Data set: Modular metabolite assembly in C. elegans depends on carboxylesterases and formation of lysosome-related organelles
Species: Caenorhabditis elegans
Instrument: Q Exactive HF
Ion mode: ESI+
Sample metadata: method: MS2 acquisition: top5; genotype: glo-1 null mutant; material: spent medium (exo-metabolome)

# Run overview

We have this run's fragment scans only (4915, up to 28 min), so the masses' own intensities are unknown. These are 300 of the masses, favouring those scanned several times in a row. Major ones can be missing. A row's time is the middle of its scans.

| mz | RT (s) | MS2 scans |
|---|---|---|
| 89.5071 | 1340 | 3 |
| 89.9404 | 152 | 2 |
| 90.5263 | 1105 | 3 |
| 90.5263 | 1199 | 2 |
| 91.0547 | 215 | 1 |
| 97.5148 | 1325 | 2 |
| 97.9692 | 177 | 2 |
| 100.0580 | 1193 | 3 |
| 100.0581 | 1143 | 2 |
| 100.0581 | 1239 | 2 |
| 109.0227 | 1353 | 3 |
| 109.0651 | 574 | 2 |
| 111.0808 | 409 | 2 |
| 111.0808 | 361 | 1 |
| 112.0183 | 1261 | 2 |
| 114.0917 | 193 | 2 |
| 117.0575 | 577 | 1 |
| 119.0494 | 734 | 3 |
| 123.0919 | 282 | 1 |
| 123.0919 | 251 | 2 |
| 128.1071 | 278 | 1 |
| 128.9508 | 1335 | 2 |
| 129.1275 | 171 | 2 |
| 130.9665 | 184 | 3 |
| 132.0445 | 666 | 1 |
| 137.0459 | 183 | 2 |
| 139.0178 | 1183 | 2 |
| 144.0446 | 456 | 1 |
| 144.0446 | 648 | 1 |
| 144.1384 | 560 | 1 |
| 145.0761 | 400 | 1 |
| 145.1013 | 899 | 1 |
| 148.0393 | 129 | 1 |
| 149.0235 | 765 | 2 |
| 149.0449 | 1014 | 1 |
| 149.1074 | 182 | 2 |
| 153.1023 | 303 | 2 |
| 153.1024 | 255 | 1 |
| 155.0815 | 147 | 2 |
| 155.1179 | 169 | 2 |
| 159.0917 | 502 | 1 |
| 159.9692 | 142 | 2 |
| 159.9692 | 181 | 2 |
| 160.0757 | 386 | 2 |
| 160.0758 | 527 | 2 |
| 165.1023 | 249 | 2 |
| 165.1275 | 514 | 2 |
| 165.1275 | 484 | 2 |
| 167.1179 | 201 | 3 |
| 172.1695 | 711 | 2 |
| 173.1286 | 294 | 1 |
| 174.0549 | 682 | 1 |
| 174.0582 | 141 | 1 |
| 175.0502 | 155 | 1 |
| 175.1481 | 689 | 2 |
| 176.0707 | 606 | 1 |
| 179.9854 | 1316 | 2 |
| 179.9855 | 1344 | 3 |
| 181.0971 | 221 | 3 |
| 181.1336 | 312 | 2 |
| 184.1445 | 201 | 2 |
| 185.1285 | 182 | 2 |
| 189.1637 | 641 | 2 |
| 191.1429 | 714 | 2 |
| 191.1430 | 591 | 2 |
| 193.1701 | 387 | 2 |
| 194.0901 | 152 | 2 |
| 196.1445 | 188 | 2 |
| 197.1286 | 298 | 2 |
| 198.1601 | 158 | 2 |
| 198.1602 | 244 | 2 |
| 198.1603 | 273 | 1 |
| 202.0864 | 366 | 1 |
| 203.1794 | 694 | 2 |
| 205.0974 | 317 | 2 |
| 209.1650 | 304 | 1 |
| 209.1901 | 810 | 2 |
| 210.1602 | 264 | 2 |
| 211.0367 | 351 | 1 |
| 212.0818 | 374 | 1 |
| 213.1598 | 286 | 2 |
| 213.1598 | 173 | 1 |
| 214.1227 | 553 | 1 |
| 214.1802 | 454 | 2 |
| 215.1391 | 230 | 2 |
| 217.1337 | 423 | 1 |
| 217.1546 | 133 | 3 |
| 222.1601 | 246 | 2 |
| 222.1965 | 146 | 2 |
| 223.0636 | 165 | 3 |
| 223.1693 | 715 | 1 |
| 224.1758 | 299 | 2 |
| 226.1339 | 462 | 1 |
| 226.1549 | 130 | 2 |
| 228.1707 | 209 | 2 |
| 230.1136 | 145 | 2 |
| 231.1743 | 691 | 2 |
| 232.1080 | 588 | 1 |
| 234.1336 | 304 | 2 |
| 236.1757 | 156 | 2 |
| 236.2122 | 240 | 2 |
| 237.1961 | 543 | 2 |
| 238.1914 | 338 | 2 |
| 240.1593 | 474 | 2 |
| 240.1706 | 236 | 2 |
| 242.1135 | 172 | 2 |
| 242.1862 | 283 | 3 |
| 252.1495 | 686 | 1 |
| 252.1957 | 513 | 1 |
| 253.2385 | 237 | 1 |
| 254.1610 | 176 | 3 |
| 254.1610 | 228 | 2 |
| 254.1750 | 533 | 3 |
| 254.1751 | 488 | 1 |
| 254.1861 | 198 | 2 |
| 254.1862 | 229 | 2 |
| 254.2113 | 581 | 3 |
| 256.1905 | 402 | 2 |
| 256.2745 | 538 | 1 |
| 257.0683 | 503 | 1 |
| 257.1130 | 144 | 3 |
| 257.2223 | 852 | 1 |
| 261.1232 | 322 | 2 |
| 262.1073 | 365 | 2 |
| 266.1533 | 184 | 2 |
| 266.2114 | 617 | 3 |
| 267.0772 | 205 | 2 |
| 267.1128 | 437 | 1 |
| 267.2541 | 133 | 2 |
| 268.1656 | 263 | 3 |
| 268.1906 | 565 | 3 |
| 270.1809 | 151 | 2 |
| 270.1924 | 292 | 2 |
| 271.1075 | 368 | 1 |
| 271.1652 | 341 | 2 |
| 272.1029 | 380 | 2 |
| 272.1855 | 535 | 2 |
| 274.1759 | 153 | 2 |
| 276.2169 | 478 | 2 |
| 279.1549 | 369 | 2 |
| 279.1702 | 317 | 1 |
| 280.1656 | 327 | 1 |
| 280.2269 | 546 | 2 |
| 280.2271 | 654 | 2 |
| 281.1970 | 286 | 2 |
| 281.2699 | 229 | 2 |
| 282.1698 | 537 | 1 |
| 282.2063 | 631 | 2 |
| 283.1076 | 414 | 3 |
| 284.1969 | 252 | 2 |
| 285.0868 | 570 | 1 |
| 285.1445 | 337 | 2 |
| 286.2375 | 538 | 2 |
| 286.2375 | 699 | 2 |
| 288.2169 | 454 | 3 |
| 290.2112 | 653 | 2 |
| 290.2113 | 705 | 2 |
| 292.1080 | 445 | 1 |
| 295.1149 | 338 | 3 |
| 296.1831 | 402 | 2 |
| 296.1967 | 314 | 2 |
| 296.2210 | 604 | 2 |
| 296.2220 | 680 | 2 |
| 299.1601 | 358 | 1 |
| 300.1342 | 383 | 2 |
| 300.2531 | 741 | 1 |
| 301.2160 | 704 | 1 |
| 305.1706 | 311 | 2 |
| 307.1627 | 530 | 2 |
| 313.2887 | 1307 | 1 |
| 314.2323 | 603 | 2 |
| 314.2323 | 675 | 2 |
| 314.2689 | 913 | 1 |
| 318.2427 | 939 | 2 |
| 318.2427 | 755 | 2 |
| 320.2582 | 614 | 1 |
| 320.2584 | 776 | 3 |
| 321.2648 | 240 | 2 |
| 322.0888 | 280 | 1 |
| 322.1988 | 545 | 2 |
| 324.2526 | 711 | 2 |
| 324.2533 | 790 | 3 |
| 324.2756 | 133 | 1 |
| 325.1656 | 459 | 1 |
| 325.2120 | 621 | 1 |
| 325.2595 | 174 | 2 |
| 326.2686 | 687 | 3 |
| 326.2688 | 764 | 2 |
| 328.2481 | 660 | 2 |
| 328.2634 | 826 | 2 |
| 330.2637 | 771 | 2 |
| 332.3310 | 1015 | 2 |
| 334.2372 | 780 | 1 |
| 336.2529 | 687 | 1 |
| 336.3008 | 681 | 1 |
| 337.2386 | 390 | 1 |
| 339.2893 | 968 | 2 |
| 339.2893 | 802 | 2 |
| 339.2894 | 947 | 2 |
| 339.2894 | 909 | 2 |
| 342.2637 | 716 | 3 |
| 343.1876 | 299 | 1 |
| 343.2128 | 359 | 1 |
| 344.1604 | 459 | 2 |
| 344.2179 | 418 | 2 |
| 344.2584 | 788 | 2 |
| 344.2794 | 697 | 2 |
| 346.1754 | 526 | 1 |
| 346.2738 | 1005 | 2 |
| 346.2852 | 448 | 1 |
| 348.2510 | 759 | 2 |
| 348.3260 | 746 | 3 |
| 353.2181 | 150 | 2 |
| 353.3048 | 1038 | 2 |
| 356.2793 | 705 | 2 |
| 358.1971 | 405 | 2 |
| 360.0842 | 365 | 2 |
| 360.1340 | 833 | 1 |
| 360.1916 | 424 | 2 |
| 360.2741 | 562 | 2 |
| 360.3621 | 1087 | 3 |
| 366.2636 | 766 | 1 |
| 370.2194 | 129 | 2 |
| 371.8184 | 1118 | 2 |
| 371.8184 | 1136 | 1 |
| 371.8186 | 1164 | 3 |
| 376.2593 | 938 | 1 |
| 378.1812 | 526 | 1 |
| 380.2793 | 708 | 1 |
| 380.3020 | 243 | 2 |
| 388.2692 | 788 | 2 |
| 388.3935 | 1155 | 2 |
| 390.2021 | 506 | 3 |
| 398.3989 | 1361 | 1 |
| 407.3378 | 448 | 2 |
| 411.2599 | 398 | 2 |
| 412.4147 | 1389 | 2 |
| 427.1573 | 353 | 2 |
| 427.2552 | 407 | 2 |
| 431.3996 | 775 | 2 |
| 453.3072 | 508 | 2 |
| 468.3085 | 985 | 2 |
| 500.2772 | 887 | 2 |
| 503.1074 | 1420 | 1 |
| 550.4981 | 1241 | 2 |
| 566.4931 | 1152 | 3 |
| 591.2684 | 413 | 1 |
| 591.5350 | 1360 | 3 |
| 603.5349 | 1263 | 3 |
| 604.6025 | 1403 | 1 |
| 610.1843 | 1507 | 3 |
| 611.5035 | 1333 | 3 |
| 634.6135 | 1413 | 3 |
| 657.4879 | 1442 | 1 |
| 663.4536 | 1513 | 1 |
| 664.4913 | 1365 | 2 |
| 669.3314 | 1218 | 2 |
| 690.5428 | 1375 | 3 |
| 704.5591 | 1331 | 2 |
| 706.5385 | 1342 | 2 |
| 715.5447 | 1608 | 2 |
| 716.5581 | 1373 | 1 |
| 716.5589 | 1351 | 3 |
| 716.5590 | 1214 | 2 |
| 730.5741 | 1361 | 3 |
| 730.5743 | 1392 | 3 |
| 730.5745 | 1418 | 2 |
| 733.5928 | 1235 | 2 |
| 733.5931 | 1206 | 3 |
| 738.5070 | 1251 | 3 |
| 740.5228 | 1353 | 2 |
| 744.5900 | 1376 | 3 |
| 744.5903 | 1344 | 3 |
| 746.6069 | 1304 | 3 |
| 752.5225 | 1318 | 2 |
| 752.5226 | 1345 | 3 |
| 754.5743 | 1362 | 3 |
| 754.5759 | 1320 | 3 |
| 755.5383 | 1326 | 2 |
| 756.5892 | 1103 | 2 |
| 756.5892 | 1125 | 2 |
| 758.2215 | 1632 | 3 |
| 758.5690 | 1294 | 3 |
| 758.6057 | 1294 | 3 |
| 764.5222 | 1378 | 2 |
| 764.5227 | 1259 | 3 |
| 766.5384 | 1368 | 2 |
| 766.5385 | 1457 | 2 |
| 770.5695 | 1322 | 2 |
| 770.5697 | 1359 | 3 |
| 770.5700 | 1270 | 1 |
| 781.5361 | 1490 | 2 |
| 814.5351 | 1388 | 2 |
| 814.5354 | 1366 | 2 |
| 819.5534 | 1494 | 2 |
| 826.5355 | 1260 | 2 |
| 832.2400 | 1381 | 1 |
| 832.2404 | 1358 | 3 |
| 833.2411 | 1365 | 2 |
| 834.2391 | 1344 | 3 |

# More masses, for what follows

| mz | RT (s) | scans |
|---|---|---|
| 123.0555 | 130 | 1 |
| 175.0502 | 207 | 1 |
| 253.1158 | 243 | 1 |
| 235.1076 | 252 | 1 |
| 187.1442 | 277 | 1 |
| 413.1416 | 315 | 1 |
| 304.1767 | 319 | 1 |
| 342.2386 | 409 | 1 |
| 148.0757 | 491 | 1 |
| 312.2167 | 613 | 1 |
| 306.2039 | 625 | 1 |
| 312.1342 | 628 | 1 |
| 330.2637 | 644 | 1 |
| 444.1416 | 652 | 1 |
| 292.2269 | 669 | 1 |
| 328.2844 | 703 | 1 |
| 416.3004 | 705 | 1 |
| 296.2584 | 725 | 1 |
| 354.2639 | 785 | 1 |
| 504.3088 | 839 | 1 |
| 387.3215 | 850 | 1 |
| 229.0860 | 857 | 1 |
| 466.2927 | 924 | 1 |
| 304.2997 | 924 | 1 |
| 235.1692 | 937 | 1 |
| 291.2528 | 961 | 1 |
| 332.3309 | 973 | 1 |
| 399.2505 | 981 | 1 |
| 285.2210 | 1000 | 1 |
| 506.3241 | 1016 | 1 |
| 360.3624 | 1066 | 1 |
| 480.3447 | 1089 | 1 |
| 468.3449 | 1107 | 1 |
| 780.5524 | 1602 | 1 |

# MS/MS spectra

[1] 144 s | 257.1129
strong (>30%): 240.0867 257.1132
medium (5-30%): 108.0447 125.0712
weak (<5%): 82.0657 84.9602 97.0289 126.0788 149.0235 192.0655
[M+H]+ of C11H16N2O5; best candidate, uncertain: 1-(beta-Ribofuranosyl)-1,4-dihydronicotinamide, NC(=O)C1=CN(C2OC(CO)C(O)C2O)C=CC1.
Peaks:
- 257.1132: C11H17N2O5+ precursor
- 240.0867: C11H14NO5+ (loss of NH3)
- 149.0235: C8H5O3+
- 125.0712: C6H9N2O+
- 108.0447: C6H6NO+
- 82.0657: C5H8N+
Chance of each structure for C11H16N2O5 [M+H]+:
- 1-(beta-Ribofuranosyl)-1,4-dihydronicotinamide, NC(=O)C1=CN(C2OC(CO)C(O)C2O)C=CC1, p=59%
- NC(=O)C1=CN(C2(O)COC(CO)C2O)C=CC1, p=3%
- not listed, p=38%

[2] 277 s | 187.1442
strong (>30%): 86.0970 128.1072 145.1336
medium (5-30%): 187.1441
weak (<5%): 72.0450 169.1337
N-(5-acetamidopentyl)acetamide, C9H18N2O2, [M+H]+, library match (level 2). SMILES CC(=O)NCCCCCNC(C)=O.
Peaks:
- 187.1441: C9H19N2O2+ precursor
- 169.1337: C9H17N2O+ (loss of H2O)
- 145.1336: C7H17N2O+ (loss of C2H2O)
- 128.1072: C7H14NO+ from *CCCCCNC(C)=O
- 86.0970: C5H12N+
- 72.0450: C3H6NO+

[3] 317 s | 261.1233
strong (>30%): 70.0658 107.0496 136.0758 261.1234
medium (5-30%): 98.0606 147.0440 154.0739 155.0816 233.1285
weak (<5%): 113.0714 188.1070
[M+H]+ of cyclo(tyrosyl-prolyl) (C14H16N2O3); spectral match. N1=C(O)C2CCCN2C(=O)C1Cc1ccc(O)cc1.
Peaks:
- 261.1234: C14H17N2O3+ precursor
- 233.1285: C13H17N2O2+ (loss of CO)
- 188.1070: C12H14NO+ (loss of C2H3NO2)
- 155.0816: C7H11N2O2+ from *C1N=C(O)C2CCCN2C1=O
- 147.0440: C9H7O2+
- 136.0758: C8H10NO+ tyrosine immonium
- 113.0714: C5H9N2O+
- 107.0496: C7H7O+ hydroxybenzyl
- 98.0606: C5H8NO+
- 70.0658: C4H8N+ pyrrolinium (proline/pyrrolidine immonium)

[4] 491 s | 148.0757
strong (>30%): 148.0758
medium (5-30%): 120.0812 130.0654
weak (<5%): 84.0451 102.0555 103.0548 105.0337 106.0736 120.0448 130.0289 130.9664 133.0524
Putatively 3-methyl-2-oxindole (C9H9NO, [M+H]+): CC1C(O)=Nc2ccccc21 The isomer Cc1c(O)[nH]c2ccccc12 fits about as well.
Peaks:
- 148.0758: C9H10NO+ precursor
- 133.0524: C8H7NO+•
- 130.0654: C9H8N+ (loss of H2O)
- 120.0812: C8H10N+ (loss of CO)
- 105.0337: C7H5O+ (loss of C2H5N)
- 103.0548: C8H7+ (loss of CH3NO)

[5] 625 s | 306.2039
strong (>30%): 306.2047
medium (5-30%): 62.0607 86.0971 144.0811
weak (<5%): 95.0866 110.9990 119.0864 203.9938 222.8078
Tentatively the lipid NAE 14:2;O (C16H29NO3, [M+Na]+). This ion alone may not settle the call.
Peaks:
- 306.2047: C16H29NNaO3+ precursor
- 144.0811: C10H10N+
- 119.0864: C9H11+
- 95.0866: C7H11+
- 86.0971: C5H12N+
- 62.0607: C2H8NO+

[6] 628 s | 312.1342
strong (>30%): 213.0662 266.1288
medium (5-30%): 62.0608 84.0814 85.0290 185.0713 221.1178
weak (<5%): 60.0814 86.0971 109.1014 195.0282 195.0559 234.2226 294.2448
Likely CC(C)C(NC(=O)c1cc2c(cn1)[nH]c1ccccc12)C(=O)O (C17H17N3O3, [M+H]+).
Peaks:
- 213.0662: C12H9N2O2+ (loss of C5H9NO)
- 185.0713: C11H9N2O+
- 86.0971: C5H12N+
- 85.0290: C4H5O2+
- 84.0814: C5H10N+
- 62.0608: C2H8NO+
Chance of each structure for C17H17N3O3 [M+H]+:
- CC(C)C(NC(=O)c1cc2c(cn1)[nH]c1ccccc12)C(=O)O, p=73%
- not listed, p=27%

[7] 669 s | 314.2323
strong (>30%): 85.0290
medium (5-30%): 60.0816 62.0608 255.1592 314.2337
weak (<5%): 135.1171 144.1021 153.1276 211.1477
Level 3: CAR 10:1 | C17H31NO4 | [M+H]+.
Peaks:
- 314.2337: C17H32NO4+ precursor
- 255.1592: C14H23O4+ (loss of C3H9N)
- 135.1171: C10H15+
- 85.0290: C4H5O2+
- 62.0608: C2H8NO+
- 60.0816: C3H10N+

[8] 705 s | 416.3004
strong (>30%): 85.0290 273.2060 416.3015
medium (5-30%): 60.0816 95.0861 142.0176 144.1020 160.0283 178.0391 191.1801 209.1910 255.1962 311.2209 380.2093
Lipid: CAR 15:1;O2 (C22H41NO6, [M+H]+).
Peaks:
- 416.3015: C22H42NO6+ precursor
- 255.1962: C15H27O3+
- 209.1910: C14H25O+
- 191.1801: C14H23+
- 144.1020: C7H14NO2+
- 95.0861: C7H11+
- 85.0290: C4H5O2+
- 60.0816: C3H10N+

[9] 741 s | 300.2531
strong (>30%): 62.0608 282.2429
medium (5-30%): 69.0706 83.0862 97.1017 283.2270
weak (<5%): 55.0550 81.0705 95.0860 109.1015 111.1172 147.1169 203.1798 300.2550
Tentatively the lipid NAE 15:1;O (C17H33NO3, [M+H]+).
Peaks:
- 300.2550: C17H34NO3+ precursor
- 283.2270: C17H31O3+ (loss of NH3)
- 97.1017: C7H13+
- 83.0862: C6H11+
- 69.0706: C5H9+
- 62.0608: C2H8NO+

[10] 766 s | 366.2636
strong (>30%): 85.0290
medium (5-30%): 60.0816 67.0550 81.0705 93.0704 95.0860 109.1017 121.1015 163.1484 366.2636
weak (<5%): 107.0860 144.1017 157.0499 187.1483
Tentatively the lipid CAR 14:3 (C21H35NO4, [M+H]+).
Peaks:
- 366.2636: C21H36NO4+ precursor
- 163.1484: C12H19+
- 157.0499: C7H9O4+
- 121.1015: C9H13+
- 109.1017: C8H13+
- 107.0860: C8H11+
- 95.0860: C7H11+
- 93.0704: C7H9+
- 85.0290: C4H5O2+
- 81.0705: C6H9+
- 67.0550: C5H7+
- 60.0816: C3H10N+

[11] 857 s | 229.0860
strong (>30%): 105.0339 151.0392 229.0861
Tentatively oxybenzone, COc1ccc(C(=O)c2ccccc2)c(O)c1 or a related isomer (C14H12O3, [M+H]+).
Peaks:
- 229.0861: C14H13O3+ precursor
- 151.0392: C8H7O3+ (loss of C6H6)
- 105.0339: C7H5O+
Chance of each structure for C14H12O3 [M+H]+:
- oxybenzone, COc1ccc(C(=O)c2ccccc2)c(O)c1, p=48%
- (2-hydroxy-5-methoxyphenyl)-phenylmethanone, COc1ccc(O)c(C(=O)c2ccccc2)c1, p=5%
- (4-hydroxy-3-methoxyphenyl)-phenylmethanone, COc1cc(C(=O)c2ccccc2)ccc1O, p=4%
- (2,6-dihydroxy-4-methylphenyl)-phenylmethanone, Cc1cc(O)c(C(=O)c2ccccc2)c(O)c1, p=4%
- not listed, p=39%

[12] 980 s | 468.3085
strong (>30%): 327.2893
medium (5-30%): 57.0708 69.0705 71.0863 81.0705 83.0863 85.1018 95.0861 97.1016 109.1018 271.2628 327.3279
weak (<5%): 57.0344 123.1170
lysophosphatidylethanolamine; LPE 17:0; C22H46NO7P; [M+H]+. The spectrum gives chain length, not branching or attachment site.
Peaks:
- 327.3279: C21H43O2+
- 123.1170: C9H15+
- 109.1018: C8H13+
- 97.1016: C7H13+
- 95.0861: C7H11+
- 85.1018: C6H13+
- 83.0863: C6H11+
- 81.0705: C6H9+
- 71.0863: C5H11+
- 69.0705: C5H9+
- 57.0708: C4H9+
- 57.0344: C3H5O+

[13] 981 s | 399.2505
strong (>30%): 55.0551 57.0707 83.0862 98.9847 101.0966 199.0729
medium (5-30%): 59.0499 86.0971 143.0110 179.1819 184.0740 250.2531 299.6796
[M+H]+ of C18H39O7P: Tri(butoxyethyl)phosphate, CCCCOCCOP(=O)(OCCOCCCC)OCCOCCCC, or an isomer much like it.
Peaks:
- 199.0729: C6H16O5P+
- 143.0110: C2H8O5P+
- 101.0966: C6H13O+
- 98.9847: H4O4P+
- 83.0862: C6H11+
- 59.0499: C3H7O+
- 57.0707: C4H9+
- 55.0551: C4H7+
Chance of each structure for C18H39O7P [M+H]+:
- Tri(butoxyethyl)phosphate, CCCCOCCOP(=O)(OCCOCCCC)OCCOCCCC, p=47%
- not listed, p=53%

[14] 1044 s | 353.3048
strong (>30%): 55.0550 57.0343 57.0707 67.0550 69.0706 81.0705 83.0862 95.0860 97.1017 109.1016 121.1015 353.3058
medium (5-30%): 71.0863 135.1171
Likely the lipid MG 19:1 (C22H42O4, [M+H-H2O]+).
Peaks:
- 353.3058: C22H41O3+ precursor
- 135.1171: C10H15+
- 121.1015: C9H13+
- 109.1016: C8H13+
- 97.1017: C7H13+
- 95.0860: C7H11+
- 83.0862: C6H11+
- 81.0705: C6H9+
- 71.0863: C5H11+
- 69.0706: C5H9+
- 67.0550: C5H7+
- 57.0707: C4H9+
- 57.0343: C3H5O+
- 55.0550: C4H7+

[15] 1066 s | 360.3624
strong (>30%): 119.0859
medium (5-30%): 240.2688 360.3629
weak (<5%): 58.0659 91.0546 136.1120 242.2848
Tentatively (4-ethylphenyl)methyl-dimethyl-tetradecylazanium, CCCCCCCCCCCCCC[N+](C)(C)Cc1ccc(CC)cc1 or a related isomer (C25H46N, [M]+).
Peaks:
- 360.3629: C25H46N+ precursor
- 240.2688: C16H34N+
- 119.0859: C9H11+
- 91.0546: C7H7+
- 58.0659: C3H8N+

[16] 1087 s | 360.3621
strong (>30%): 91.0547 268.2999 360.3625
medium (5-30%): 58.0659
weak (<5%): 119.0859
[M]+ of C25H46N; probably Cetalkonium, CCCCCCCCCCCCCCCC[N+](C)(C)Cc1ccccc1 or a near isomer.
Peaks:
- 360.3625: C25H46N+ precursor
- 91.0547: C7H7+
- 58.0659: C3H8N+

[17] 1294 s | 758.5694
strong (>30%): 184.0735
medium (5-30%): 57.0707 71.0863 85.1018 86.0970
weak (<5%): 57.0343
Lipid: PC 34:2 (C42H80NO8P, [M+H]+). Sum composition; the individual chains are not resolved.
Peaks:
- 184.0735: C5H15NO4P+
- 86.0970: C5H12N+
- 85.1018: C6H13+
- 71.0863: C5H11+
- 57.0707: C4H9+
- 57.0343: C3H5O+

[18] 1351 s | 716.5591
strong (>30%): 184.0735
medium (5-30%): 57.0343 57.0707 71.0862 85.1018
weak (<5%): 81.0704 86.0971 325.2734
ether phosphatidylcholine; PC O-32:2; C40H78NO7P; [M+H]+. Sum composition; the individual chains are not resolved.
Peaks:
- 184.0735: C5H15NO4P+
- 86.0971: C5H12N+
- 85.1018: C6H13+
- 71.0862: C5H11+
- 57.0707: C4H9+
- 57.0343: C3H5O+

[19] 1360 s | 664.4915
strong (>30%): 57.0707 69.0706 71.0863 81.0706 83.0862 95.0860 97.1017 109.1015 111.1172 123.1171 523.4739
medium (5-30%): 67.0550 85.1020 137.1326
Lipid: PE 30:0 (C35H70NO8P, [M+H]+). Sum composition; the individual chains are not resolved.
Peaks:
- 523.4739: C33H63O4+
- 137.1326: C10H17+
- 123.1171: C9H15+
- 111.1172: C8H15+
- 109.1015: C8H13+
- 97.1017: C7H13+
- 95.0860: C7H11+
- 85.1020: C6H13+
- 83.0862: C6H11+
- 81.0706: C6H9+
- 71.0863: C5H11+
- 69.0706: C5H9+
- 67.0550: C5H7+
- 57.0707: C4H9+

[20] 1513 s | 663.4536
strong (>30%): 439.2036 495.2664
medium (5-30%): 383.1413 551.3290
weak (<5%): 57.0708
Likely Tris(2,4-di-tert-butylphenyl)phosphate, CC(C)(C)c1ccc(OP(=O)(Oc2ccc(C(C)(C)C)cc2C(C)(C)C)Oc2ccc(C(C)(C)C)cc2C(C)(C)C)c(C(C)(C)C)c1 (C42H63O4P, [M+H]+).
Peaks:
- 495.2664: C30H40O4P+
- 383.1413: C22H24O4P+
- 57.0708: C4H9+ from *C(C)(C)C
Chance of each structure for C42H63O4P [M+H]+:
- Tris(2,4-di-tert-butylphenyl)phosphate, CC(C)(C)c1ccc(OP(=O)(Oc2ccc(C(C)(C)C)cc2C(C)(C)C)Oc2ccc(C(C)(C)C)cc2C(C)(C)C)c(C(C)(C)C)c1, p=78%
- tris(3,5-ditert-butylphenyl) phosphate, CC(C)(C)c1cc(OP(=O)(Oc2cc(C(C)(C)C)cc(C(C)(C)C)c2)Oc2cc(C(C)(C)C)cc(C(C)(C)C)c2)cc(C(C)(C)C)c1, p=4%
- not listed, p=18%

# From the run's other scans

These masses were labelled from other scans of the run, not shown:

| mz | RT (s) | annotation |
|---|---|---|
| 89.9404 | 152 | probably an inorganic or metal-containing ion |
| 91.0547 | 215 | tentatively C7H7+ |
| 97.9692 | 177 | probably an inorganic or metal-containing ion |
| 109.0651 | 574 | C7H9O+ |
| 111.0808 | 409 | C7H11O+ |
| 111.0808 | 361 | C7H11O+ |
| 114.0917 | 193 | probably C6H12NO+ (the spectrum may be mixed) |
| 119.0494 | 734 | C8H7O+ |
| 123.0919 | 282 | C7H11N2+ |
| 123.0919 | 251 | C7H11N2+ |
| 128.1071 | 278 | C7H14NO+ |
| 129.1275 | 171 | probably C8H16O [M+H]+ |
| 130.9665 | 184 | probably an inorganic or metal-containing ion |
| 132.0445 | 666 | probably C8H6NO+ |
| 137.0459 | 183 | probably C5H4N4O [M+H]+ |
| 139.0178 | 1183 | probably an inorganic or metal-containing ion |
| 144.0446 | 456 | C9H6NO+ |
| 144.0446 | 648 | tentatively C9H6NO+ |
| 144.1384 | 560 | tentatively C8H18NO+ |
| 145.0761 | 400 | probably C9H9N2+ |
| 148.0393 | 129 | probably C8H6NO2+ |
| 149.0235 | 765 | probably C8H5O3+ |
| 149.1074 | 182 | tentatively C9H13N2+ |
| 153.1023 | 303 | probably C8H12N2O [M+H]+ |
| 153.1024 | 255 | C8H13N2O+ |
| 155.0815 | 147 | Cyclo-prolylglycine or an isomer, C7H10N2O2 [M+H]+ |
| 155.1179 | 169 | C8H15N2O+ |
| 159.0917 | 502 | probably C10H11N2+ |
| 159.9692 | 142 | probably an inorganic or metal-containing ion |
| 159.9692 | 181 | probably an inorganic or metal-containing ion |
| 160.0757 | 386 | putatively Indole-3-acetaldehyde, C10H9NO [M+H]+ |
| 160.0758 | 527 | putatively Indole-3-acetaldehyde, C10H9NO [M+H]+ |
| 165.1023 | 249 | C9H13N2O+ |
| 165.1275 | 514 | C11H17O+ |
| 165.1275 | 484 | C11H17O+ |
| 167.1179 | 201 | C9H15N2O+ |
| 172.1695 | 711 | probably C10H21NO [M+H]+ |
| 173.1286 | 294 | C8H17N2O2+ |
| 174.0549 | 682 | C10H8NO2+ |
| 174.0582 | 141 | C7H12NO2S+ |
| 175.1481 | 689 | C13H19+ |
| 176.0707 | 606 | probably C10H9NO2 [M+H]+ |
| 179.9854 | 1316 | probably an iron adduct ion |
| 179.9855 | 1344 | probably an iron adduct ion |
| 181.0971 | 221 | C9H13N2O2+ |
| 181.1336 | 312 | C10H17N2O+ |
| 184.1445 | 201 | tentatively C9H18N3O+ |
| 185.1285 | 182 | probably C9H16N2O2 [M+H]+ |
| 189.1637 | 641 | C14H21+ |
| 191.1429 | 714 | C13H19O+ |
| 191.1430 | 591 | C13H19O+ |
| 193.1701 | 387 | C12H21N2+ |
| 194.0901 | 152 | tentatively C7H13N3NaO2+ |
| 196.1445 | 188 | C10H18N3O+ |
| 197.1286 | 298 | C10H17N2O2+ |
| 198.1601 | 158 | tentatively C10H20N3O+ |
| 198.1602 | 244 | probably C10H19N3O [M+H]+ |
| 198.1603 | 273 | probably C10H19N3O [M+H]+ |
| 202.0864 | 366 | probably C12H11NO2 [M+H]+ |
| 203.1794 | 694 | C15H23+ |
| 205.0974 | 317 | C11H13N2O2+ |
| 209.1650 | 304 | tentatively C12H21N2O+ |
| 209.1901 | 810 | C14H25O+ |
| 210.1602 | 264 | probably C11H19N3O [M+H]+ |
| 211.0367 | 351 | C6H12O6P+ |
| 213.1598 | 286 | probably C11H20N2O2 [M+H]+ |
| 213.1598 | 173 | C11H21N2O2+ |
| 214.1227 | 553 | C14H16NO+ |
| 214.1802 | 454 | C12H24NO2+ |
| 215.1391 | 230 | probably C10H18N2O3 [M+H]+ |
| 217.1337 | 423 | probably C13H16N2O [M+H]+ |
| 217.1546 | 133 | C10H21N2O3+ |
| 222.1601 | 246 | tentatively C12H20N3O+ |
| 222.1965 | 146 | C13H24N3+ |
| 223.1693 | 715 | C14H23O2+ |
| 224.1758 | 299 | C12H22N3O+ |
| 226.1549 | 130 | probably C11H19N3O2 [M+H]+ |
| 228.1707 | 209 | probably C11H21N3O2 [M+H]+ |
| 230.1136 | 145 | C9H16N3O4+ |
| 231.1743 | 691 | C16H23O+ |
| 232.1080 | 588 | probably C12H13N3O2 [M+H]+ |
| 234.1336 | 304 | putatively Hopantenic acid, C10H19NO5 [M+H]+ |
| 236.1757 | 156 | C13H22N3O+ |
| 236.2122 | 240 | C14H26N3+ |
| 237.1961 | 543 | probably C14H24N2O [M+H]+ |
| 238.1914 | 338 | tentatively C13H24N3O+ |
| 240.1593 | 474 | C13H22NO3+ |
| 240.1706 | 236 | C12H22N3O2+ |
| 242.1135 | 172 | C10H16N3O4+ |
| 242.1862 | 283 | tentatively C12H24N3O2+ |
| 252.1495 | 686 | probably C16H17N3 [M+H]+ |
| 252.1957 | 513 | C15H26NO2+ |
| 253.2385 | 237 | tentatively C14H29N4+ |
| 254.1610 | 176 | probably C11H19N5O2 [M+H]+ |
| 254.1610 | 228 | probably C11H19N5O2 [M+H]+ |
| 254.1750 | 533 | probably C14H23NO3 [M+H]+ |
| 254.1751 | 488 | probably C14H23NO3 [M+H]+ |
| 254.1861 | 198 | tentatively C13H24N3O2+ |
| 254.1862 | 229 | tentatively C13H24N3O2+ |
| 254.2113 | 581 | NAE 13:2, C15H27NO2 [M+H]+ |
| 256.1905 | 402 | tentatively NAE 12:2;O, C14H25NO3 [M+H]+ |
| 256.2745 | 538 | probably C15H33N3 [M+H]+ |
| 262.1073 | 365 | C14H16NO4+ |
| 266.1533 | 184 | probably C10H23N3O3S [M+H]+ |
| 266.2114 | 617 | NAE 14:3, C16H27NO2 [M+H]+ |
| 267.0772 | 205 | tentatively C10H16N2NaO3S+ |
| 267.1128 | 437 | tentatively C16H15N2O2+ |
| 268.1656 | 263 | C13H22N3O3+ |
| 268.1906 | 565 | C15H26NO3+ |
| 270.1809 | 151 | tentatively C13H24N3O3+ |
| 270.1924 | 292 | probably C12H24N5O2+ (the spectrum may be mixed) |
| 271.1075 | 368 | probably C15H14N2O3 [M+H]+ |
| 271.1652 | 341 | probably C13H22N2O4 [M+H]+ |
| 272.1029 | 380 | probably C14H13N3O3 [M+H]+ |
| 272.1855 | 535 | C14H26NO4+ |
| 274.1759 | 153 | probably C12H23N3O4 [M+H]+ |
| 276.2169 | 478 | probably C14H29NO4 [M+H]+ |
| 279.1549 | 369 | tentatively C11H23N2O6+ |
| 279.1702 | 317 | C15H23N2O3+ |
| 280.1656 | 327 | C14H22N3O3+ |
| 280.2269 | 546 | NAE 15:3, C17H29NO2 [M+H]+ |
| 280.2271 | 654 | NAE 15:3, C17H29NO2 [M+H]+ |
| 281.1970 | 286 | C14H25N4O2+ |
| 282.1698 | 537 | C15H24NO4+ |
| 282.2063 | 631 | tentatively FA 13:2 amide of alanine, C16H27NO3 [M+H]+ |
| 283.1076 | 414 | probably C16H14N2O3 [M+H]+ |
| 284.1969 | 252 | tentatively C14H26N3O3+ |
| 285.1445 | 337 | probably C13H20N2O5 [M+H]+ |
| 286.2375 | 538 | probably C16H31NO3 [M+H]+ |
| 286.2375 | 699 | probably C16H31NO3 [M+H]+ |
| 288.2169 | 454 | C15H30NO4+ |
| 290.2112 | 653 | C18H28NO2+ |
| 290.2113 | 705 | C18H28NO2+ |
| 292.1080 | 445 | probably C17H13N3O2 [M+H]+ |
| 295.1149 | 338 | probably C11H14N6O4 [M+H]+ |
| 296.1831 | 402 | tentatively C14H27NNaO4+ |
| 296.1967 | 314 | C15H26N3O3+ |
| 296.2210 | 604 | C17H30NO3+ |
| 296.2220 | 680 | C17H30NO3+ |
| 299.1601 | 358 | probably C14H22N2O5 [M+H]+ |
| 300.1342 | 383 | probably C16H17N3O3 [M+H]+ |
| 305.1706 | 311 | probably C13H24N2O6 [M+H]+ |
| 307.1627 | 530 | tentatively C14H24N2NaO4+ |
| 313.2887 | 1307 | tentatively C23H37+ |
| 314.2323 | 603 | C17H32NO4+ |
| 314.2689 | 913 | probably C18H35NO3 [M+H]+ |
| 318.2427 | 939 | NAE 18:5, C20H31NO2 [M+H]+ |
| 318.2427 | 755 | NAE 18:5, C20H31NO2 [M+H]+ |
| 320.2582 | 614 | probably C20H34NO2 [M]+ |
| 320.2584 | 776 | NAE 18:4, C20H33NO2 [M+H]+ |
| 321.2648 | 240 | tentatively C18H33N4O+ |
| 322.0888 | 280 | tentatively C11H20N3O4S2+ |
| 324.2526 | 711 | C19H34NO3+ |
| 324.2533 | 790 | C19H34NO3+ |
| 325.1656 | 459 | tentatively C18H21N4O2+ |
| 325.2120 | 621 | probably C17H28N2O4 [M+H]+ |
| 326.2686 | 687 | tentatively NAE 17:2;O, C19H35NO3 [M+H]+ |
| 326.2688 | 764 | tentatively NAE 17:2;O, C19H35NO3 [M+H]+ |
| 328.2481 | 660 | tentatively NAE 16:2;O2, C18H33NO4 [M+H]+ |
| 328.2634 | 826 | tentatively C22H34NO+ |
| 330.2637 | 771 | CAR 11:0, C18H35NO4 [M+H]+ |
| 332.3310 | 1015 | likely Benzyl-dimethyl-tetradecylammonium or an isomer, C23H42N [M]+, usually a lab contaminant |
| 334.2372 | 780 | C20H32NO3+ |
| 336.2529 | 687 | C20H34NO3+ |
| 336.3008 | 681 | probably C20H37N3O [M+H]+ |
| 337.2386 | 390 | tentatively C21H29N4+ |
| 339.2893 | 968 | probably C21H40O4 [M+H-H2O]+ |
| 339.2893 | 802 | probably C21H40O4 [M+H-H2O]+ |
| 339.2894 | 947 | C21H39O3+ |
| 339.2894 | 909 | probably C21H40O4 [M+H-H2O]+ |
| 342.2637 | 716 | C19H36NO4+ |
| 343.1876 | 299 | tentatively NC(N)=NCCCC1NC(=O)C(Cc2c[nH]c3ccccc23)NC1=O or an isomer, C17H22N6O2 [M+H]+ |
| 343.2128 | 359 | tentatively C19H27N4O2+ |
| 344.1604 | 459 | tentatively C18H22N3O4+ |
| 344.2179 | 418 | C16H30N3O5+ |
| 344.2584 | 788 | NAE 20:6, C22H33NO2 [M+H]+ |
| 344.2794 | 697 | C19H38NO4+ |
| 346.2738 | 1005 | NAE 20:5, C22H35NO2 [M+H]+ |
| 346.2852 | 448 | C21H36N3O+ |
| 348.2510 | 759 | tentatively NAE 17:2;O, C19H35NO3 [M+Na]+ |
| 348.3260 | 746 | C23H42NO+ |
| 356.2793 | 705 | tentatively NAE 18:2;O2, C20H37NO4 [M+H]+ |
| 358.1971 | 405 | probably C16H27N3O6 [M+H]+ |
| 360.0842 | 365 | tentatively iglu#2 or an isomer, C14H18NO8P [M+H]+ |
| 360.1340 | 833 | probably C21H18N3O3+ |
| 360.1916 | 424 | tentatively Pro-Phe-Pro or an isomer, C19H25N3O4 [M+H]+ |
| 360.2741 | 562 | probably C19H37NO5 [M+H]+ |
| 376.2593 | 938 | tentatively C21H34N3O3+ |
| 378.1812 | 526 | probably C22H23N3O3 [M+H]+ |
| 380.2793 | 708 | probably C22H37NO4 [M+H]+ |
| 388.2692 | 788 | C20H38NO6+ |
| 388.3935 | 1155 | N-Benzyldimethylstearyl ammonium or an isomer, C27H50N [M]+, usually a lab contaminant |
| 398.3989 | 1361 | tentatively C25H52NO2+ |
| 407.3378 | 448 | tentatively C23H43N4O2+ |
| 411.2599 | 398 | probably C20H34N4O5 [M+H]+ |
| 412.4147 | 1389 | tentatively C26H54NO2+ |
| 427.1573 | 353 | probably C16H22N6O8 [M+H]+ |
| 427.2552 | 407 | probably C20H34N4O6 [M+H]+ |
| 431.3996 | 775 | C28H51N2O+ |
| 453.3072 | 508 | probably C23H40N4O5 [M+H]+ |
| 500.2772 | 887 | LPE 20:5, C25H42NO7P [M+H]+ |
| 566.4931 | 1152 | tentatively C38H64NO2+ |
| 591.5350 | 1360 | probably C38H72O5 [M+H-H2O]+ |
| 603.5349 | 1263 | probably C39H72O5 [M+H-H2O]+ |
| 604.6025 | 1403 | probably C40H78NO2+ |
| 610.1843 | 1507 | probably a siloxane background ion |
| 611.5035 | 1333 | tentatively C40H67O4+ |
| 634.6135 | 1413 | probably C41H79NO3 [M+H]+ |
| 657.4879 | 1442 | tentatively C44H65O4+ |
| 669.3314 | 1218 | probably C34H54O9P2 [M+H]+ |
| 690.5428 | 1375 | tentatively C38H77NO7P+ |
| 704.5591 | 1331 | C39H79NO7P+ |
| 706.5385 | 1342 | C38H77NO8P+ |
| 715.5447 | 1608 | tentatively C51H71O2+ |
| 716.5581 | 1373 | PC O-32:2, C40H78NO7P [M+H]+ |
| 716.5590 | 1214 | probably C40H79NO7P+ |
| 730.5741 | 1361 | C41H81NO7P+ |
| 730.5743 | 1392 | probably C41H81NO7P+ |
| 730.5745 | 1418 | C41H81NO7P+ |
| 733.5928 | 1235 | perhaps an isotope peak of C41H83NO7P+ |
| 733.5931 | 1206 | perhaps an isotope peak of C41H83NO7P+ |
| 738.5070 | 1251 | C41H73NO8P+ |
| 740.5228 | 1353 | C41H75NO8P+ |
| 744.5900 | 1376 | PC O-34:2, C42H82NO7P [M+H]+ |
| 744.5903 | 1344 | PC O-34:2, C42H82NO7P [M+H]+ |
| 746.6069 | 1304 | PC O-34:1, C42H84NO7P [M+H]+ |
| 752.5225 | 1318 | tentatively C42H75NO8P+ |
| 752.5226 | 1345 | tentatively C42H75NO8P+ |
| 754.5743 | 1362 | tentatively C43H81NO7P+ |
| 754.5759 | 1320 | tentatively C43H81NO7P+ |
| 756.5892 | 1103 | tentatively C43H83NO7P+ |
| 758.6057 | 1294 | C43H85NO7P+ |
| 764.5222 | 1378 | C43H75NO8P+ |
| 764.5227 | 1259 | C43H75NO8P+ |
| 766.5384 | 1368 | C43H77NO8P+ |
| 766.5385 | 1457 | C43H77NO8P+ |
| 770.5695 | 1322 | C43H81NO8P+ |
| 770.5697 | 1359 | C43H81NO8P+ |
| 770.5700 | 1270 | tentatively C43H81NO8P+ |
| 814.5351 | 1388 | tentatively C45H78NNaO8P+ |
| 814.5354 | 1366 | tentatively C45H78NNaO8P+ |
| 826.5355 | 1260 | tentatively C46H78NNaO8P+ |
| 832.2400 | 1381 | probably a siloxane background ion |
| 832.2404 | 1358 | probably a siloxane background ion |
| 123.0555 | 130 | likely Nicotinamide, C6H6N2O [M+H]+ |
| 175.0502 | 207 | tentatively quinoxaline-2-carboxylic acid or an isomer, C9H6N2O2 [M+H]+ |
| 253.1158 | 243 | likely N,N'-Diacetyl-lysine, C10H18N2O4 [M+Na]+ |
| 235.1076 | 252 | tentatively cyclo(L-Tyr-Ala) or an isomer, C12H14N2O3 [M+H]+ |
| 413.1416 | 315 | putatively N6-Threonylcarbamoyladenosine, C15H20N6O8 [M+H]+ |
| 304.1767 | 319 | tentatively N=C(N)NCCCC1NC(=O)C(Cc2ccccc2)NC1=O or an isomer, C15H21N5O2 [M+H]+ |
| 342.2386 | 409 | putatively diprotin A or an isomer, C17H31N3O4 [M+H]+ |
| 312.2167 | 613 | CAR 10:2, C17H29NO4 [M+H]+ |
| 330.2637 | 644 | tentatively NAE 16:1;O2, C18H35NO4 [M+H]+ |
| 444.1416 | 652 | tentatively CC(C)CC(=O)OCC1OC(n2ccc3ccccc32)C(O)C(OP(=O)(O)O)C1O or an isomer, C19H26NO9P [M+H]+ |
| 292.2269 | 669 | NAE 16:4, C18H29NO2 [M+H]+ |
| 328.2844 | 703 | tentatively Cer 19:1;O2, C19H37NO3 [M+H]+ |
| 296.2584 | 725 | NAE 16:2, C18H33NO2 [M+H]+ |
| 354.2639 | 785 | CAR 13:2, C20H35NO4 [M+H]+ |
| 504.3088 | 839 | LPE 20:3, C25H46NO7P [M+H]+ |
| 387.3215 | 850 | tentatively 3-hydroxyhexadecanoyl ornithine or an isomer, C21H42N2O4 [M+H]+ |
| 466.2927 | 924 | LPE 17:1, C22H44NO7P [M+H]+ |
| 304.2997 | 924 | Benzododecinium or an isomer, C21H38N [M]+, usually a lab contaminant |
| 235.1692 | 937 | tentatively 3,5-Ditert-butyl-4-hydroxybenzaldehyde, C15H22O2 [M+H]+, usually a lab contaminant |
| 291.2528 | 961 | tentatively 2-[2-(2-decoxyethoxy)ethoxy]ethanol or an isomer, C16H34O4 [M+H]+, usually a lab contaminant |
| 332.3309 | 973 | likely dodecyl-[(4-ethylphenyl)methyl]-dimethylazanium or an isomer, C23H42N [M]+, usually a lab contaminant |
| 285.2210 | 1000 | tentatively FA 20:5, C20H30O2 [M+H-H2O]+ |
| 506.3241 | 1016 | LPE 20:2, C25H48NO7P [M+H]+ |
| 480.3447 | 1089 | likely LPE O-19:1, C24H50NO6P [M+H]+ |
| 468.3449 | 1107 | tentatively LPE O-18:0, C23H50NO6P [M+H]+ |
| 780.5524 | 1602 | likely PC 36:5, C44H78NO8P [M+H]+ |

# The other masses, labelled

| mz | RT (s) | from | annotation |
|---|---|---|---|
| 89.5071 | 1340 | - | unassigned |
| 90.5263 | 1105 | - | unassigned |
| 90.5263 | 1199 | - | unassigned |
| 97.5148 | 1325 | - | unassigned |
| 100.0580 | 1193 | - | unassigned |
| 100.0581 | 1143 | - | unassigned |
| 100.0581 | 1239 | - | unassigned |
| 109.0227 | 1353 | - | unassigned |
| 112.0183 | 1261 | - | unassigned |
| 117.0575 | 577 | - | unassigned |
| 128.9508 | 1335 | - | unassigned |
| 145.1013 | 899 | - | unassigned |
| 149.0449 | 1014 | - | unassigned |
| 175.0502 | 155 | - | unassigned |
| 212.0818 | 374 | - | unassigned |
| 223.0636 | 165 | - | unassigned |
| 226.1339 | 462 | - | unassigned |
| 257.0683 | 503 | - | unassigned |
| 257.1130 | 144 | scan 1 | tentatively 1-(beta-Ribofuranosyl)-1,4-dihydronicotinamide, C11H16N2O5 [M+H]+ |
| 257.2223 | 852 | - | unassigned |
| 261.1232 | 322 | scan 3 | putatively cyclo(tyrosyl-prolyl), C14H16N2O3 [M+H]+ |
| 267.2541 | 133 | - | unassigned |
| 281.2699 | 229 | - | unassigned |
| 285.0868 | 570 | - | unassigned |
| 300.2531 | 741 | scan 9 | tentatively NAE 15:1;O, C17H33NO3 [M+H]+ |
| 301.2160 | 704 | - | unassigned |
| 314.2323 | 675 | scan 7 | CAR 10:1, C17H31NO4 [M+H]+ |
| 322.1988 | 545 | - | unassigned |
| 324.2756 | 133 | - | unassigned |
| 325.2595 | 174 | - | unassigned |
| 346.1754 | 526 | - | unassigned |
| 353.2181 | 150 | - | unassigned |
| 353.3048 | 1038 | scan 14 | likely MG 19:1, C22H42O4 [M+H-H2O]+ |
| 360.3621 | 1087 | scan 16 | likely Cetalkonium or an isomer, C25H46N [M]+, usually a lab contaminant |
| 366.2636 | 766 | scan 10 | tentatively CAR 14:3, C21H35NO4 [M+H]+ |
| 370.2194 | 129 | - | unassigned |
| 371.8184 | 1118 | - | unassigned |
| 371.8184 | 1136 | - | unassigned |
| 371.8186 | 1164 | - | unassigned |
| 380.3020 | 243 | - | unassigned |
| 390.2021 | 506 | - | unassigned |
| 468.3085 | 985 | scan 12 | LPE 17:0, C22H46NO7P [M+H]+ |
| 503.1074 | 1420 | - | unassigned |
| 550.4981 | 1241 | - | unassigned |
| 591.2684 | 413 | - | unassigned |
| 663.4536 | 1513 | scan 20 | likely Tris(2,4-di-tert-butylphenyl)phosphate, C42H63O4P [M+H]+, usually a lab contaminant |
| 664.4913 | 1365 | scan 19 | PE 30:0, C35H70NO8P [M+H]+ |
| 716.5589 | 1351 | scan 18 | PC O-32:2, C40H78NO7P [M+H]+ |
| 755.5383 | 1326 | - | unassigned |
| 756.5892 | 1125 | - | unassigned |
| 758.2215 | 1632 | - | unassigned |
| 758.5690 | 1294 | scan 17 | PC 34:2, C42H80NO8P [M+H]+ |
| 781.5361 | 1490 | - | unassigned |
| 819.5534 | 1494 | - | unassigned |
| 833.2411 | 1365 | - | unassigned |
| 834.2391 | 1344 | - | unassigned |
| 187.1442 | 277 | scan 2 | putatively N-(5-acetamidopentyl)acetamide, C9H18N2O2 [M+H]+ |
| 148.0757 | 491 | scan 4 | putatively 3-methyl-2-oxindole or an isomer, C9H9NO [M+H]+ |
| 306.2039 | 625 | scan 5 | tentatively NAE 14:2;O, C16H29NO3 [M+Na]+ |
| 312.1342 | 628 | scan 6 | likely CC(C)C(NC(=O)c1cc2c(cn1)[nH]c1ccccc12)C(=O)O, C17H17N3O3 [M+H]+ |
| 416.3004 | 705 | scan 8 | CAR 15:1;O2, C22H41NO6 [M+H]+ |
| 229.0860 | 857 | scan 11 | tentatively oxybenzone or an isomer, C14H12O3 [M+H]+ |
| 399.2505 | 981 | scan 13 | Tri(butoxyethyl)phosphate or an isomer, C18H39O7P [M+H]+, usually a lab contaminant |
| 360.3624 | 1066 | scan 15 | tentatively (4-ethylphenyl)methyl-dimethyl-tetradecylazanium or an isomer, C25H46N [M]+, usually a lab contaminant |

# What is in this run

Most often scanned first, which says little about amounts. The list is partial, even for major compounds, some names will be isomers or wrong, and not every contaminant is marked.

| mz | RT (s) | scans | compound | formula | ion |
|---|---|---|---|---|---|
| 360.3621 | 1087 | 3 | likely Cetalkonium or an isomer, usually a lab contaminant | C25H46N | [M]+ |
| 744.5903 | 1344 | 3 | PC O-34:2 | C42H82NO7P | [M+H]+ |
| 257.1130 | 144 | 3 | tentatively 1-(beta-Ribofuranosyl)-1,4-dihydronicotinamide | C11H16N2O5 | [M+H]+ |
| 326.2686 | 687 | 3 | tentatively NAE 17:2;O | C19H35NO3 | [M+H]+ |
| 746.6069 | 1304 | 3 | PC O-34:1 | C42H84NO7P | [M+H]+ |
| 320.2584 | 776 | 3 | NAE 18:4 | C20H33NO2 | [M+H]+ |
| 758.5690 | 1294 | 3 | PC 34:2 | C42H80NO8P | [M+H]+ |
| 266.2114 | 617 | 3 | NAE 14:3 | C16H27NO2 | [M+H]+ |
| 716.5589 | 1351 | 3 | PC O-32:2 | C40H78NO7P | [M+H]+ |
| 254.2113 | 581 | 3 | NAE 13:2 | C15H27NO2 | [M+H]+ |
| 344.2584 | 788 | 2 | NAE 20:6 | C22H33NO2 | [M+H]+ |
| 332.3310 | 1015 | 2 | likely Benzyl-dimethyl-tetradecylammonium or an isomer, usually a lab contaminant | C23H42N | [M]+ |
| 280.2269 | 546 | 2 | NAE 15:3 | C17H29NO2 | [M+H]+ |
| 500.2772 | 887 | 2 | LPE 20:5 | C25H42NO7P | [M+H]+ |
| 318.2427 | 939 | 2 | NAE 18:5 | C20H31NO2 | [M+H]+ |
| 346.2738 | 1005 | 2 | NAE 20:5 | C22H35NO2 | [M+H]+ |
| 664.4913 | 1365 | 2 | PE 30:0 | C35H70NO8P | [M+H]+ |
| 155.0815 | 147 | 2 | Cyclo-prolylglycine or an isomer | C7H10N2O2 | [M+H]+ |
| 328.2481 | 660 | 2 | tentatively NAE 16:2;O2 | C18H33NO4 | [M+H]+ |
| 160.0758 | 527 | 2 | putatively Indole-3-acetaldehyde | C10H9NO | [M+H]+ |
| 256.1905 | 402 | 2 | tentatively NAE 12:2;O | C14H25NO3 | [M+H]+ |
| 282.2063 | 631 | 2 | tentatively FA 13:2 amide of alanine | C16H27NO3 | [M+H]+ |
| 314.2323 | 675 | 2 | CAR 10:1 | C17H31NO4 | [M+H]+ |
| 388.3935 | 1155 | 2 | N-Benzyldimethylstearyl ammonium or an isomer, usually a lab contaminant | C27H50N | [M]+ |
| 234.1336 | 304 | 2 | putatively Hopantenic acid | C10H19NO5 | [M+H]+ |
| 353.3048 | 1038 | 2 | likely MG 19:1 | C22H42O4 | [M+H-H2O]+ |
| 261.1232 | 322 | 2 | putatively cyclo(tyrosyl-prolyl) | C14H16N2O3 | [M+H]+ |
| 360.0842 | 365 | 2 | tentatively iglu#2 or an isomer | C14H18NO8P | [M+H]+ |
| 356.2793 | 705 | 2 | tentatively NAE 18:2;O2 | C20H37NO4 | [M+H]+ |
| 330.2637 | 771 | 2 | CAR 11:0 | C18H35NO4 | [M+H]+ |
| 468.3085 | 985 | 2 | LPE 17:0 | C22H46NO7P | [M+H]+ |
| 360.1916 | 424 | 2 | tentatively Pro-Phe-Pro or an isomer | C19H25N3O4 | [M+H]+ |
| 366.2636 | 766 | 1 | tentatively CAR 14:3 | C21H35NO4 | [M+H]+ |
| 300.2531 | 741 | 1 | tentatively NAE 15:1;O | C17H33NO3 | [M+H]+ |
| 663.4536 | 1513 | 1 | likely Tris(2,4-di-tert-butylphenyl)phosphate, usually a lab contaminant | C42H63O4P | [M+H]+ |
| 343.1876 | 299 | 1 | tentatively NC(N)=NCCCC1NC(=O)C(Cc2c[nH]c3ccccc23)NC1=O or an isomer | C17H22N6O2 | [M+H]+ |
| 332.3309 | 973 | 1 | likely dodecyl-[(4-ethylphenyl)methyl]-dimethylazanium or an isomer, usually a lab contaminant | C23H42N | [M]+ |
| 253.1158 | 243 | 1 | likely N,N'-Diacetyl-lysine | C10H18N2O4 | [M+Na]+ |
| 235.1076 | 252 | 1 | tentatively cyclo(L-Tyr-Ala) or an isomer | C12H14N2O3 | [M+H]+ |
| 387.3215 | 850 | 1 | tentatively 3-hydroxyhexadecanoyl ornithine or an isomer | C21H42N2O4 | [M+H]+ |
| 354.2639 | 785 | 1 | CAR 13:2 | C20H35NO4 | [M+H]+ |
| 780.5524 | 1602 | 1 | likely PC 36:5 | C44H78NO8P | [M+H]+ |
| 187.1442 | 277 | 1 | putatively N-(5-acetamidopentyl)acetamide | C9H18N2O2 | [M+H]+ |
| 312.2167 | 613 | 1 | CAR 10:2 | C17H29NO4 | [M+H]+ |
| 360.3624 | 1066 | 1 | tentatively (4-ethylphenyl)methyl-dimethyl-tetradecylazanium or an isomer, usually a lab contaminant | C25H46N | [M]+ |
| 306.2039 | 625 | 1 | tentatively NAE 14:2;O | C16H29NO3 | [M+Na]+ |
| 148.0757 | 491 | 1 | putatively 3-methyl-2-oxindole or an isomer | C9H9NO | [M+H]+ |
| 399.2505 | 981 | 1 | Tri(butoxyethyl)phosphate or an isomer, usually a lab contaminant | C18H39O7P | [M+H]+ |
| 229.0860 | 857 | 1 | tentatively oxybenzone or an isomer | C14H12O3 | [M+H]+ |
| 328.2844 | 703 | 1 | tentatively Cer 19:1;O2 | C19H37NO3 | [M+H]+ |
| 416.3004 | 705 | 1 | CAR 15:1;O2 | C22H41NO6 | [M+H]+ |
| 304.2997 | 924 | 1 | Benzododecinium or an isomer, usually a lab contaminant | C21H38N | [M]+ |
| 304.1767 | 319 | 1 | tentatively N=C(N)NCCCC1NC(=O)C(Cc2ccccc2)NC1=O or an isomer | C15H21N5O2 | [M+H]+ |
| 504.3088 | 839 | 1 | LPE 20:3 | C25H46NO7P | [M+H]+ |
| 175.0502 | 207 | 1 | tentatively quinoxaline-2-carboxylic acid or an isomer | C9H6N2O2 | [M+H]+ |
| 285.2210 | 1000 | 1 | tentatively FA 20:5 | C20H30O2 | [M+H-H2O]+ |
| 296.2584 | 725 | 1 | NAE 16:2 | C18H33NO2 | [M+H]+ |
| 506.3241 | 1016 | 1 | LPE 20:2 | C25H48NO7P | [M+H]+ |
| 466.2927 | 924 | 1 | LPE 17:1 | C22H44NO7P | [M+H]+ |
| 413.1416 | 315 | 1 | putatively N6-Threonylcarbamoyladenosine | C15H20N6O8 | [M+H]+ |
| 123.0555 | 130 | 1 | likely Nicotinamide | C6H6N2O | [M+H]+ |
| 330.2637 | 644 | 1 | tentatively NAE 16:1;O2 | C18H35NO4 | [M+H]+ |
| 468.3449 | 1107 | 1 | tentatively LPE O-18:0 | C23H50NO6P | [M+H]+ |
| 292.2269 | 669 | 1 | NAE 16:4 | C18H29NO2 | [M+H]+ |
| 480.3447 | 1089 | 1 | likely LPE O-19:1 | C24H50NO6P | [M+H]+ |
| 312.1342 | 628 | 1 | likely CC(C)C(NC(=O)c1cc2c(cn1)[nH]c1ccccc12)C(=O)O | C17H17N3O3 | [M+H]+ |
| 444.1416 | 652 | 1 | tentatively CC(C)CC(=O)OCC1OC(n2ccc3ccccc32)C(O)C(OP(=O)(O)O)C1O or an isomer | C19H26NO9P | [M+H]+ |
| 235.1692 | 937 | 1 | tentatively 3,5-Ditert-butyl-4-hydroxybenzaldehyde, usually a lab contaminant | C15H22O2 | [M+H]+ |
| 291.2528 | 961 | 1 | tentatively 2-[2-(2-decoxyethoxy)ethoxy]ethanol or an isomer, usually a lab contaminant | C16H34O4 | [M+H]+ |
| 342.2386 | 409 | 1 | putatively diprotin A or an isomer | C17H31N3O4 | [M+H]+ |